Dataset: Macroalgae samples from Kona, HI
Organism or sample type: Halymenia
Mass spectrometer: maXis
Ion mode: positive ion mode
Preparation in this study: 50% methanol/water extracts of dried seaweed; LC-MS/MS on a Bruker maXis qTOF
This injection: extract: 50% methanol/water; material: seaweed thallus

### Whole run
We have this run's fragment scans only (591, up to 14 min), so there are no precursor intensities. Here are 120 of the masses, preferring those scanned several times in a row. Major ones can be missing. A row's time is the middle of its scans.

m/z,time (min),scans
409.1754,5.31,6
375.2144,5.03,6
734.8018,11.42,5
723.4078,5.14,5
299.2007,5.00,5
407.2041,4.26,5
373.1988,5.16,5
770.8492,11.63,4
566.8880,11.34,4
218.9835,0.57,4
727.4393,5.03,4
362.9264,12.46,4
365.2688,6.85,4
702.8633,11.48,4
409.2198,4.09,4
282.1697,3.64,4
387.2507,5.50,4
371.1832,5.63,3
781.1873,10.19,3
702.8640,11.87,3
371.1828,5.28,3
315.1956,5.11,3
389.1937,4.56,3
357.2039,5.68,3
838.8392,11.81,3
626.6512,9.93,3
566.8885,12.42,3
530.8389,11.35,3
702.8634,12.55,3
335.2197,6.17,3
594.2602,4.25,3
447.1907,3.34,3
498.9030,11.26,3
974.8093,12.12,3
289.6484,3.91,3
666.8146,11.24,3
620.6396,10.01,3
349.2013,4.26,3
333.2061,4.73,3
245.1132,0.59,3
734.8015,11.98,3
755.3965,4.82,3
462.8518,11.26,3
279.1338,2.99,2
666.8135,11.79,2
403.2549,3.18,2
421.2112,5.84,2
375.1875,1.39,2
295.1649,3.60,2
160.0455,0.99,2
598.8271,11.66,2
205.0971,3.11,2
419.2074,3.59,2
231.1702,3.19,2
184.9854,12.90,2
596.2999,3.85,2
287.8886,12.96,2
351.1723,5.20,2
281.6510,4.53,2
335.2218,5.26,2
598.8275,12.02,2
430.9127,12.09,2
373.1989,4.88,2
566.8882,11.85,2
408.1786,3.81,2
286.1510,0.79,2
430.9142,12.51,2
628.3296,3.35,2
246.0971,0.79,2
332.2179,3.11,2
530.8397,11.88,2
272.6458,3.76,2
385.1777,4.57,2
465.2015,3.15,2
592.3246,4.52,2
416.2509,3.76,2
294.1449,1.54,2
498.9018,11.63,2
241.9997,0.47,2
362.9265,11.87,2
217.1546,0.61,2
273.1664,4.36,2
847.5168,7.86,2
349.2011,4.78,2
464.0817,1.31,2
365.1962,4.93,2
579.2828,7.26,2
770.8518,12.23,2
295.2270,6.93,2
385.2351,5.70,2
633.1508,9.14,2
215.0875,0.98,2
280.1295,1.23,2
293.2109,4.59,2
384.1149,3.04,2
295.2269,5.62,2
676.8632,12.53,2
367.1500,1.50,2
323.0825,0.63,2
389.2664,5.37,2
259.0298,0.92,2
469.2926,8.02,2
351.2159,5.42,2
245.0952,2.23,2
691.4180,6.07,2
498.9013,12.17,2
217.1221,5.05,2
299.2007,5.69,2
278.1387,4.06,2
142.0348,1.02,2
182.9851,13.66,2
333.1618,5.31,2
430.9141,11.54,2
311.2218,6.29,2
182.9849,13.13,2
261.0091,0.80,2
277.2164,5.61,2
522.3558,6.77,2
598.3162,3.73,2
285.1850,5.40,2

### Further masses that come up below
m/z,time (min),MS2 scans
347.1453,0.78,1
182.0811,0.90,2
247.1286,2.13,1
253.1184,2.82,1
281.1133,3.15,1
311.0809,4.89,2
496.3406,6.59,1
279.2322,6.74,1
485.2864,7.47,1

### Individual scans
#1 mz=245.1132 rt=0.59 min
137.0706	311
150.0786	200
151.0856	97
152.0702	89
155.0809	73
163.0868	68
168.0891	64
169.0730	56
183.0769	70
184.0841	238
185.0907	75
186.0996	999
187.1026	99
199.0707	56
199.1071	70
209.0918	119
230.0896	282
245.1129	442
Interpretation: Likely Palythine, COC1=C(NCC(=O)O)CC(O)(CO)CC1=N (C10H16N2O5, [M+H]+). Estimated probability 0.81. Likely class: Carboxylic acids and derivatives.
Peak assignments:
245.1129 precursor
230.0896 C9H14N2O5+•
209.0918 C10H13N2O3+ (loss of 2 H2O)
199.1071 C9H15N2O3+ (loss of CH2O2)
199.0707 C8H11N2O4+ (loss of C2H6O)
184.0841 C8H12N2O3+•
183.0769 C8H11N2O3+ (loss of C2H6O2)
163.0868 C9H11N2O+
155.0809 C7H11N2O2+ (loss of C3H6O3)
152.0702 C8H10NO2+ (loss of C2H7NO3)
150.0786 C8H10N2O+•
137.0706 C7H9N2O+ (loss of C3H8O4)
Structure candidates for C10H16N2O5 [M+H]+, most likely first:
Palythine, COC1=C(NCC(=O)O)CC(O)(CO)CC1=N, p=0.81
other, p=0.19

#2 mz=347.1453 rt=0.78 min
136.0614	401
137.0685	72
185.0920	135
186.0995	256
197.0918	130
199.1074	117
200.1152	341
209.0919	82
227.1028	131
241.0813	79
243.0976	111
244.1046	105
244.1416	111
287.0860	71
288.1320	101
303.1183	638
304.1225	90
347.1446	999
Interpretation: Likely Porphyra-334, COC1=C(NC(C(=O)O)C(C)O)CC(O)(CO)CC1=NCC(=O)O (C14H22N2O8, [M+H]+). Estimated probability 0.73.
Peak assignments:
347.1446 precursor
303.1183 C12H19N2O7+ (loss of C2H4O)
288.1320 C12H20N2O6+•
244.1046 C10H16N2O5+•
243.0976 C10H15N2O5+ (loss of C4H8O3)
241.0813 C10H13N2O5+ (loss of C4H10O3)
227.1028 C10H15N2O4+ (loss of C4H8O4)
209.0919 C10H13N2O3+ (loss of C4H10O5)
199.1074 C9H15N2O3+ (loss of C5H8O5)
197.0918 C9H13N2O3+ (loss of C5H10O5)
185.0920 C8H13N2O3+ (loss of C6H10O5)
136.0614 C4H10NO4+
Structure candidates for C14H22N2O8 [M+H]+, most likely first:
Porphyra-334, COC1=C(NC(C(=O)O)C(C)O)CC(O)(CO)CC1=NCC(=O)O, p=0.73
other, p=0.27

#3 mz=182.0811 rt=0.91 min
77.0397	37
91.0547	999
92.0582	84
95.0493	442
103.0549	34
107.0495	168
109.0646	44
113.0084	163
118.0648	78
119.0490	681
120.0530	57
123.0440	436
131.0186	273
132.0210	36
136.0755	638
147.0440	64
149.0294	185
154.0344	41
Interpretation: Tentative: Tyrosine (C9H11NO3, [M+H]+), c1(CC(N)C(=O)O)ccc(O)cc1, or a close isomer.
Peak assignments:
147.0440 C9H7O2+ (loss of H2O + NH3)
136.0755 C8H10NO+ (loss of CH2O2)
123.0440 C7H7O2+ (loss of C2H5NO)
119.0490 C8H7O+ (loss of CH5NO2)
118.0648 C8H8N+ (loss of CH2O2 + H2O)
109.0646 C7H9O+ (loss of C2H3NO2)
107.0495 C7H7O+ (loss of C2H5NO2)
103.0549 C8H7+ (loss of CH5NO3)
95.0493 C6H7O+ (loss of C3H5NO2)
91.0547 C7H7+ (loss of C2H5NO3)

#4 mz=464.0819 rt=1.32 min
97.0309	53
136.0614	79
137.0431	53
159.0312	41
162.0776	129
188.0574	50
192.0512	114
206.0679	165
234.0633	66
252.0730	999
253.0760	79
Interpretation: 2-[[9-[(2S,3S,4R,5R)-3,4-dihydroxy-5-(phosphonooxymethyl)oxolan-2-yl]purin-6-yl]amino]butanedioic acid, C14H18N5O11P, [M+H]+, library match (level 2). SMILES O=C(O)CC(Nc1ncnc2c1ncn2C1OC(COP(=O)(O)O)C(O)C1O)C(=O)O.
Peak assignments:
252.0730 C9H10N5O4+
162.0776 C7H8N5+

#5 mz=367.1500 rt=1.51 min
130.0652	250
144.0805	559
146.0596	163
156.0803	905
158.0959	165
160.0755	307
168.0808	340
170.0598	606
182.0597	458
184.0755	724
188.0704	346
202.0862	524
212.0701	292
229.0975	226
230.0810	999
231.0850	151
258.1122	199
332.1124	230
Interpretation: [M+H]+ of C17H22N2O7. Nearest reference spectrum 1-beta-D-Glucopyranosyl-L-tryptophan, c1c(CC(N)C(=O)O)c2ccccc2n1C1OC(CO)C(O)C(O)C1O; the fit is partial, so an isomer is as likely.
Peak assignments:
332.1124 C17H18NO6+ (loss of H2O + NH3)
258.1122 C15H16NO3+ (loss of C2H7NO4)
230.0810 C13H12NO3+ (loss of C4H11NO4)
229.0975 C13H13N2O2+ (loss of C4H10O5)
202.0862 C12H12NO2+ (loss of C5H11NO5)
188.0704 C11H10NO2+ (loss of C6H13NO5)
184.0755 C12H10NO+ (loss of C5H13NO6)
182.0597 C12H8NO+
170.0598 C11H8NO+ (loss of C6H15NO6)
168.0808 C12H10N+ (loss of C5H13NO7)
160.0755 C10H10NO+
158.0959 C11H12N+
156.0803 C11H10N+
146.0596 C9H8NO+
144.0805 C10H10N+
130.0652 C9H8N+

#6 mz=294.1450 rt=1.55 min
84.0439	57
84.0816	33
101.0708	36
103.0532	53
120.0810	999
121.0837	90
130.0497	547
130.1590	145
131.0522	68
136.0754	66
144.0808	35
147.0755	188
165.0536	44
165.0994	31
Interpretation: C14H19N3O4, [M+H]+: Phe-Gln or an isomer (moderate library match). NC(=O)CCC(NC(=O)C(N)Cc1ccccc1)C(=O)O.
Peak assignments:
147.0755 C5H11N2O3+ (loss of C9H9NO)
136.0754 C8H10NO+ (loss of C6H10N2O3)
130.0497 C5H8NO3+ (loss of C9H12N2O)
120.0810 C8H10N+ (loss of C6H10N2O4)
84.0439 C4H6NO+

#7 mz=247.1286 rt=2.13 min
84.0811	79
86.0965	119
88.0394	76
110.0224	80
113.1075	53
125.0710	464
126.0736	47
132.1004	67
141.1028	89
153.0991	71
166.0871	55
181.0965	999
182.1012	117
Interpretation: [M+H]+ of C10H18N2O5; a weak lead is aspartylleucine, CC(C)CC(NC(=O)C(N)CC(=O)O)C(=O)O or something close to it. Estimated probability 0.55. Likely class: Carboxylic acids and derivatives.
Peak assignments:
181.0965 C9H13N2O2+
166.0871 C9H12NO2+
141.1028 C7H13N2O+ (loss of C3H6O4)
125.0710 C6H9N2O+ (loss of C4H10O4)
113.1075 C6H13N2+ (loss of C4H6O5)
88.0394 C3H6NO2+ (loss of C7H13NO3)
86.0965 C5H12N+ (loss of C5H7NO5)
84.0811 C5H10N+ (loss of C5H9NO5)

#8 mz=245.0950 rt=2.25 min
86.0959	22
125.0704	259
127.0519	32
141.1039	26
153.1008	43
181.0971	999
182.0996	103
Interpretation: [M+H]+ of C10H16N2O3S; a weak lead is Cyclo(L-Pro-OMet), C[S+]([O-])CCC1NC(=O)C2CCCN2C1=O or something close to it. Estimated probability 0.63.
Peak assignments:
181.0971 C9H13N2O2+ (loss of CH4OS)
125.0704 C6H9N2O+ (loss of C4H8O2S)

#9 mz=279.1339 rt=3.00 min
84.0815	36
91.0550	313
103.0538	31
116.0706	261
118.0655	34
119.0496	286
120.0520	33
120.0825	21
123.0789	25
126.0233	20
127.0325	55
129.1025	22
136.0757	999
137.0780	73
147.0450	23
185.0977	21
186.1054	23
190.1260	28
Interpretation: [M+H]+ of C14H18N2O4: tyrosyl-proline, NC(Cc1ccc(O)cc1)C(=O)N1CCCC1C(=O)O, or an isomer much like it. Estimated probability 0.94. Likely class: Carboxylic acids and derivatives.
Peak assignments:
136.0757 C8H10NO+ (loss of C6H9NO3)
119.0496 C8H7O+ (loss of C6H12N2O3)
116.0706 C5H10NO2+ (loss of C9H9NO2)
91.0550 C7H7+ (loss of C7H12N2O4)

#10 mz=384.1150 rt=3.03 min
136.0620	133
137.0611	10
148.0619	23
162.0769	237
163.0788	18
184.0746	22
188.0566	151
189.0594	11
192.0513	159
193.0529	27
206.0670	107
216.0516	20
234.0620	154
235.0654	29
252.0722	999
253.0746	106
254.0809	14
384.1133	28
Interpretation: S-N6-succinyladenosine, C14H17N5O8, [M+H]+, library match (level 2). SMILES C1(CO)OC(n2cnc3c(NC(CC(=O)O)C(=O)O)ncnc32)C(O)C1O.
Peak assignments:
384.1133 precursor
252.0722 C9H10N5O4+ (loss of C5H8O4)
216.0516 C9H6N5O2+ (loss of C5H12O6)
188.0566 C8H6N5O+ (loss of C6H12O7)
148.0619 C6H6N5+
136.0620 C5H6N5+ protonated adenine

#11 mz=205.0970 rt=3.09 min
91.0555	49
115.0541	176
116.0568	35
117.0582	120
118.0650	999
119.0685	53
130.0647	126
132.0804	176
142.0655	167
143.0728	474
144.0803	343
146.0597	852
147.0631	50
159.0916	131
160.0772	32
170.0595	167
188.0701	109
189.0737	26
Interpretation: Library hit: Tryptophan; C11H12N2O2; [M+H]+; NC(Cc1c[nH]c2ccccc12)C(=O)O.
Peak assignments:
188.0701 C11H10NO2+ (loss of NH3)
170.0595 C11H8NO+ (loss of H2O + NH3)
159.0916 C10H11N2+ tryptophan immonium
146.0597 C9H8NO+ (loss of C2H5NO)
144.0803 C10H10N+ (loss of CH3NO2)
143.0728 C10H9N+•
142.0655 C10H8N+ (loss of CH5NO2)
132.0804 C9H10N+ (loss of C2H3NO2)
130.0647 C9H8N+ indolylmethyl (quinolinium)
118.0650 C8H8N+ (loss of C3H5NO2)
117.0582 C8H7N+•
115.0541 C9H7+ (loss of C2H6N2O2)

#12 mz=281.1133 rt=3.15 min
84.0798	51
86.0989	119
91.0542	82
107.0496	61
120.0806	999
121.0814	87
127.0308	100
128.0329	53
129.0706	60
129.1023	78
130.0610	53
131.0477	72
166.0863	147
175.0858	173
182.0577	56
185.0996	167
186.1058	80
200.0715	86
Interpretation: [M+H]+ of C13H16N2O5: Asp-Phe, NC(CC(=O)O)C(=O)NC(Cc1ccccc1)C(=O)O, or an isomer much like it. Estimated probability 0.94.
Peak assignments:
200.0715 C12H10NO2+
175.0858 C10H11N2O+ (loss of C3H6O4)
166.0863 C9H12NO2+ (loss of C4H5NO3)
129.1023 C6H13N2O+ (loss of C7H4O4)
129.0706 C10H9+ (loss of C3H8N2O5)
120.0806 C8H10N+ (loss of C5H7NO5)
107.0496 C7H7O+ (loss of C6H10N2O4)
91.0542 C7H7+ (loss of C6H10N2O5)
84.0798 C5H10N+ (loss of C8H7NO5)

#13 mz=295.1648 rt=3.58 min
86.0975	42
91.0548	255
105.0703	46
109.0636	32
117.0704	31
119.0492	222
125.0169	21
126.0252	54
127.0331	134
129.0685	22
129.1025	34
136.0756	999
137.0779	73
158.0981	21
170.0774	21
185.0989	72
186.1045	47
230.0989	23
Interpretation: [M+H]+ of C15H22N2O4: H-Tyr-Leu-OH, CC(C)CC(NC(=O)C(N)Cc1ccc(O)cc1)C(=O)O, or an isomer much like it. Estimated probability 0.91.
Peak assignments:
136.0756 C8H10NO+ (loss of C7H13NO3)
119.0492 C8H7O+ (loss of C7H16N2O3)
105.0703 C8H9+ (loss of C7H14N2O4)
91.0548 C7H7+
Structure candidates for C15H22N2O4 [M+H]+, most likely first:
H-Tyr-Leu-OH, CC(C)CC(NC(=O)C(N)Cc1ccc(O)cc1)C(=O)O, p=0.39
H-Tyr-Ile-OH, CCC(C)C(NC(=O)C(N)Cc1ccc(O)cc1)C(=O)O, p=0.09
other, p=0.52

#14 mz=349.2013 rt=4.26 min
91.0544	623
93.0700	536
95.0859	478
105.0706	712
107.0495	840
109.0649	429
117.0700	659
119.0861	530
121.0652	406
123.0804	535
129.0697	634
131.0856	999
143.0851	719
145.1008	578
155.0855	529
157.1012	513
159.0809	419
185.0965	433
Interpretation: Formula C20H28O5, ion [M+H]+. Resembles 2(3H)-Furanone, 5-[4-[1-(acetyloxy)-4-oxo-5-[(2Z)-2-penten-1-yl]-2-cyclopenten-1-yl]butyl]dihydro- (CCC=CCC1C(=O)C=CC1(CCCCC1CCC(=O)O1)OC(C)=O) but not peak for peak; possibly an isomer.
Peak assignments:
159.0809 C11H11O+ (loss of C9H18O4)
157.1012 C12H13+ (loss of C8H16O5)
155.0855 C12H11+ (loss of C8H18O5)
145.1008 C11H13+
143.0851 C11H11+
131.0856 C10H11+
129.0697 C10H9+
123.0804 C8H11O+
121.0652 C8H9O+
119.0861 C9H11+
117.0700 C9H9+
109.0649 C7H9O+
107.0495 C7H7O+
105.0706 C8H9+
95.0859 C7H11+
93.0700 C7H9+
91.0544 C7H7+

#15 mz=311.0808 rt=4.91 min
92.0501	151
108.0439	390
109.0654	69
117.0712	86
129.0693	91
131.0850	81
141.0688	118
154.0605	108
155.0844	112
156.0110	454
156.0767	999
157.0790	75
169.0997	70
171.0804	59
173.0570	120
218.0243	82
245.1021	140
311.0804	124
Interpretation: C12H14N4O4S, [M+H]+: Sulfadimethoxine or an isomer (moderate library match). COc1cc(NS(=O)(=O)c2ccc(N)cc2)nc(OC)n1 The spectrum does not separate it from Sulfadoxine (COc1ncnc(NS(=O)(=O)c2ccc(N)cc2)c1OC).
Peak assignments:
311.0804 precursor
245.1021 C12H13N4O2+ (loss of H2O2S)
156.0767 C6H10N3O2+ (loss of C6H5NO2S)
156.0110 C6H6NO2S+ (loss of C6H9N3O2)
154.0605 C6H8N3O2+ (loss of C6H7NO2S)
108.0439 C6H6NO+
92.0501 C6H6N+

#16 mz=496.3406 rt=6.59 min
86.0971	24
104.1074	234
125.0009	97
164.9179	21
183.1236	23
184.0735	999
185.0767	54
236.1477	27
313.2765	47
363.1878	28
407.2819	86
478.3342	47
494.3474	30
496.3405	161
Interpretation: Lipid: LPC 16:0 (C24H50NO7P, [M+H]+).
Peak assignments:
496.3405 precursor
184.0735 C5H15NO4P+
104.1074 C5H14NO+

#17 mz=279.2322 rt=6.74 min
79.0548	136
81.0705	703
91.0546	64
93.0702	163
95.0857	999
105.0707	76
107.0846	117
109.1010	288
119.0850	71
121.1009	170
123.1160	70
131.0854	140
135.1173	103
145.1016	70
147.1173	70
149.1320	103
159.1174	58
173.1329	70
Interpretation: [M+H]+ of C18H30O2. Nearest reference: FA 18:3; the fit is partial.
Peak assignments:
149.1320 C11H17+ (loss of C7H14O2)
147.1173 C11H15+ (loss of C7H16O2)
145.1016 C11H13+
135.1173 C10H15+ (loss of C8H16O2)
131.0854 C10H11+
123.1160 C9H15+ (loss of C9H16O2)
121.1009 C9H13+ (loss of C9H18O2)
119.0850 C9H11+ (loss of C9H20O2)
109.1010 C8H13+ (loss of C10H18O2)
107.0846 C8H11+ (loss of C10H20O2)
105.0707 C8H9+ (loss of C10H22O2)
95.0857 C7H11+ (loss of C11H20O2)
93.0702 C7H9+ (loss of C11H22O2)
91.0546 C7H7+ (loss of C11H24O2)
81.0705 C6H9+ (loss of C12H22O2)
79.0548 C6H7+

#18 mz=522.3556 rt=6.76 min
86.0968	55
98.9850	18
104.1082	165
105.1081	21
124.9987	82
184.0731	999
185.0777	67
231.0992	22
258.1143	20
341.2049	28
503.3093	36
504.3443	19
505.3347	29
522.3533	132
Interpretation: [M+H]+ of LPC 18:1, C26H52NO7P (rule-based lipid annotation). The chain is known only by its carbons and double bonds.
Peak assignments:
522.3533 precursor
184.0731 C5H15NO4P+
86.0968 C5H12N+

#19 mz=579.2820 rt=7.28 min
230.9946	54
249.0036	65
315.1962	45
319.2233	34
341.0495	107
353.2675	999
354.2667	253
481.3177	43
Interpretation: Probably SQMG 16:0, C25H48O11S, as [M+Na]+. Estimated probability 0.74.
Peak assignments:
230.9946 C6H8NaO6S+

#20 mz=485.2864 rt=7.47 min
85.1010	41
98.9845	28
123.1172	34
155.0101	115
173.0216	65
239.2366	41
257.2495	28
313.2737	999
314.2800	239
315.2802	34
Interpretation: LPG 16:0, C22H45O9P, [M+H]+ (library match).
Peak assignments:
313.2737 C19H37O3+ (loss of C3H9O6P)
239.2366 C16H31O+
173.0216 C3H10O6P+
155.0101 C3H8O5P+

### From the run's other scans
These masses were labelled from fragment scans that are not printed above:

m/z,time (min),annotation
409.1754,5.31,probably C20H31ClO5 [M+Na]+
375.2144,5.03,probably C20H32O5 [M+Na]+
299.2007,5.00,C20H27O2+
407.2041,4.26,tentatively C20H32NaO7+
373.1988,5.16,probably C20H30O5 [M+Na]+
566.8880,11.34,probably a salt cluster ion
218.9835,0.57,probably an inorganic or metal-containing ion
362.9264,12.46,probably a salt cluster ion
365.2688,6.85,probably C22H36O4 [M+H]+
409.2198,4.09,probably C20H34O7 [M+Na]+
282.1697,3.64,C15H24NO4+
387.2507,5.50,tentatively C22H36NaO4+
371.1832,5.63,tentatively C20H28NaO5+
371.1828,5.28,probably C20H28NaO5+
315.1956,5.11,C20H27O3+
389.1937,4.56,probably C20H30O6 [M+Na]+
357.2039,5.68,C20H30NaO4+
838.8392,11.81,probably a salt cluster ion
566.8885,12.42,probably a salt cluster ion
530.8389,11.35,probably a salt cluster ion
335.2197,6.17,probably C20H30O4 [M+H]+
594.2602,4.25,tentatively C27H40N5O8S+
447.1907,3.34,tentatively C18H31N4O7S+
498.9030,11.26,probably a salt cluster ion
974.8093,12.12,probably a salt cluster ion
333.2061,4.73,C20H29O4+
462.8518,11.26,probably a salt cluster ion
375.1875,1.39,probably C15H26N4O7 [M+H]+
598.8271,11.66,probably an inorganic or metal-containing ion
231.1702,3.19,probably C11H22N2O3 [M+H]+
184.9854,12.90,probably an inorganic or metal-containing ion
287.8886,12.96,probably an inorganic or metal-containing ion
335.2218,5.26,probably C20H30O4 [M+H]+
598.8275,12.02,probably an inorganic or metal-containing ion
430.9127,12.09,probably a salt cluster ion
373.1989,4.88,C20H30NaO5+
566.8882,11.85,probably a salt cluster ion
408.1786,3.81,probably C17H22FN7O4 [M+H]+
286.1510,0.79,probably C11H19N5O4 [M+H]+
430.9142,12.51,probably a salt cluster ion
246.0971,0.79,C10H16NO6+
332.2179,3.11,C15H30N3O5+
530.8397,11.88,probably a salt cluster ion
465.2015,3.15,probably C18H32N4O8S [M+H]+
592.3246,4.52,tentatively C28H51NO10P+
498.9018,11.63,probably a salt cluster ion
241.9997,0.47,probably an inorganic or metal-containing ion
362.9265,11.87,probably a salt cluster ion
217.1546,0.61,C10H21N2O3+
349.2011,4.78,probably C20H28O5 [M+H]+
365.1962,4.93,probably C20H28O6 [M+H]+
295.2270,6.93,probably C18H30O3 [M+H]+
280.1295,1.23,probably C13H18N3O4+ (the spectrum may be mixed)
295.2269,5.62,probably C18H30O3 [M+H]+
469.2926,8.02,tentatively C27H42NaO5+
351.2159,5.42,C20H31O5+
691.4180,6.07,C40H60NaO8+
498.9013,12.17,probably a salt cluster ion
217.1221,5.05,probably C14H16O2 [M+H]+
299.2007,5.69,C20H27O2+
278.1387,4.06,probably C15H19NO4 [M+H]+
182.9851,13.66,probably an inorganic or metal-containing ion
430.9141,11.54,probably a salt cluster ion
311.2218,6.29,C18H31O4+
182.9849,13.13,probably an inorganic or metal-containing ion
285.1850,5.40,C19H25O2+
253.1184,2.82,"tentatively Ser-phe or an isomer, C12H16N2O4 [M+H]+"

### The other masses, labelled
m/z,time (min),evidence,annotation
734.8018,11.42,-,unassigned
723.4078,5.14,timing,probably [2M+Na]+ of the molecule that gives 373.1988 (C20H30O5)
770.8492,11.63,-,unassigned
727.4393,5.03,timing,probably [2M+Na]+ of the molecule that gives 375.2144 (C20H32O5)
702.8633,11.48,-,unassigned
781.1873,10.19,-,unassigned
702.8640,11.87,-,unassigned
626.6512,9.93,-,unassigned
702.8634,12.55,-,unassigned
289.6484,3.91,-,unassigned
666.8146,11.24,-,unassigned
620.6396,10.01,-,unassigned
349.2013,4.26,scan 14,"tentatively 2(3H)-Furanone, 5-[4-[1-(acetyloxy)-4-oxo-5-[(2Z)-2-penten-1-yl]-2-cyclopenten-1-yl]butyl]dihydro- or an isomer, C20H28O5 [M+H]+"
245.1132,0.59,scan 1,"likely Palythine, C10H16N2O5 [M+H]+"
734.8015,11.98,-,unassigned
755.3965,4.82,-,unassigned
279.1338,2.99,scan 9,"tyrosyl-proline or an isomer, C14H18N2O4 [M+H]+"
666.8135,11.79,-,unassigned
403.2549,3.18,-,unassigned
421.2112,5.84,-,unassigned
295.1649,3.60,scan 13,"H-Tyr-Leu-OH or an isomer, C15H22N2O4 [M+H]+"
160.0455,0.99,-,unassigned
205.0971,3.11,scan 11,"putatively Tryptophan, C11H12N2O2 [M+H]+"
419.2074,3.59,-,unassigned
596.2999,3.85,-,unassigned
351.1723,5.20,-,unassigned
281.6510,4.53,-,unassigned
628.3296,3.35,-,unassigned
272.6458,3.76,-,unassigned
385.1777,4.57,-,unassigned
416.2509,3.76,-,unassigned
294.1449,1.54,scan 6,"tentatively Phe-Gln or an isomer, C14H19N3O4 [M+H]+"
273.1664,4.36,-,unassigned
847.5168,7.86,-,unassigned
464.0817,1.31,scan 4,"putatively 2-[[9-[(2S,3S,4R,5R)-3,4-dihydroxy-5-(phosphonooxymethyl)oxolan-2-yl]purin-6-yl]amino]butanedioic acid, C14H18N5O11P [M+H]+"
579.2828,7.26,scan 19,"likely SQMG 16:0, C25H48O11S [M+Na]+"
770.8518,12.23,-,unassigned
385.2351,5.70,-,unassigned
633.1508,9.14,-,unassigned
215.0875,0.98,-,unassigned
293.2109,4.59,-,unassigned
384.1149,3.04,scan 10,"putatively S-N6-succinyladenosine, C14H17N5O8 [M+H]+"
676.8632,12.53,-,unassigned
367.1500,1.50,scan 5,"tentatively 1-beta-D-Glucopyranosyl-L-tryptophan or an isomer, C17H22N2O7 [M+H]+"
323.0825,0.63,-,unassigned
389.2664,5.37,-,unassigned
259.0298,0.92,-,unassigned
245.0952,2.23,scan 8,"tentatively Cyclo(L-Pro-OMet) or an isomer, C10H16N2O3S [M+H]+"
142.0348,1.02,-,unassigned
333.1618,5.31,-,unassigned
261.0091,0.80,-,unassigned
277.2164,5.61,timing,probably [M+H-H2O]+ of the molecule that gives 295.2269 (C18H30O3)
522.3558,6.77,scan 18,"LPC 18:1, C26H52NO7P [M+H]+"
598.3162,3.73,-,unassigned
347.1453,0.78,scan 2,"likely Porphyra-334, C14H22N2O8 [M+H]+"
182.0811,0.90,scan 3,"tentatively Tyrosine or an isomer, C9H11NO3 [M+H]+"
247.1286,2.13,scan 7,"tentatively aspartylleucine or an isomer, C10H18N2O5 [M+H]+"
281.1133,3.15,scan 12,"Asp-Phe or an isomer, C13H16N2O5 [M+H]+"
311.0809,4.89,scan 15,"tentatively Sulfadimethoxine or an isomer, C12H14N4O4S [M+H]+, often an added standard"
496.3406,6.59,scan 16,"LPC 16:0, C24H50NO7P [M+H]+"
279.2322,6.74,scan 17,"tentatively FA 18:3 or an isomer, C18H30O2 [M+H]+"
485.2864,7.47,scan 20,"putatively LPG 16:0, C22H45O9P [M+H]+"

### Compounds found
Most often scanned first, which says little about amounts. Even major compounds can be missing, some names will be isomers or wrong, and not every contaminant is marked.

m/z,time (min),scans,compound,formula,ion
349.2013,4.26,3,"tentatively 2(3H)-Furanone, 5-[4-[1-(acetyloxy)-4-oxo-5-[(2Z)-2-penten-1-yl]-2-cyclopenten-1-yl]butyl]dihydro- or an isomer",C20H28O5,[M+H]+
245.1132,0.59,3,likely Palythine,C10H16N2O5,[M+H]+
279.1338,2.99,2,tyrosyl-proline or an isomer,C14H18N2O4,[M+H]+
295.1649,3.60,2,H-Tyr-Leu-OH or an isomer,C15H22N2O4,[M+H]+
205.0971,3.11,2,putatively Tryptophan,C11H12N2O2,[M+H]+
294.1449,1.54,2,tentatively Phe-Gln or an isomer,C14H19N3O4,[M+H]+
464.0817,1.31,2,"putatively 2-[[9-[(2S,3S,4R,5R)-3,4-dihydroxy-5-(phosphonooxymethyl)oxolan-2-yl]purin-6-yl]amino]butanedioic acid",C14H18N5O11P,[M+H]+
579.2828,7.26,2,likely SQMG 16:0,C25H48O11S,[M+Na]+
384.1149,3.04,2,putatively S-N6-succinyladenosine,C14H17N5O8,[M+H]+
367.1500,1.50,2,tentatively 1-beta-D-Glucopyranosyl-L-tryptophan or an isomer,C17H22N2O7,[M+H]+
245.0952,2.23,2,tentatively Cyclo(L-Pro-OMet) or an isomer,C10H16N2O3S,[M+H]+
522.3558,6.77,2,LPC 18:1,C26H52NO7P,[M+H]+
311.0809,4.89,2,"tentatively Sulfadimethoxine or an isomer, often an added standard",C12H14N4O4S,[M+H]+
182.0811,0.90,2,tentatively Tyrosine or an isomer,C9H11NO3,[M+H]+
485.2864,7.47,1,putatively LPG 16:0,C22H45O9P,[M+H]+
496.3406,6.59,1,LPC 16:0,C24H50NO7P,[M+H]+
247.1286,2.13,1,tentatively aspartylleucine or an isomer,C10H18N2O5,[M+H]+
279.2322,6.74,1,tentatively FA 18:3 or an isomer,C18H30O2,[M+H]+
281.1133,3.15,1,Asp-Phe or an isomer,C13H16N2O5,[M+H]+
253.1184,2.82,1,tentatively Ser-phe or an isomer,C12H16N2O4,[M+H]+
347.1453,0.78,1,likely Porphyra-334,C14H22N2O8,[M+H]+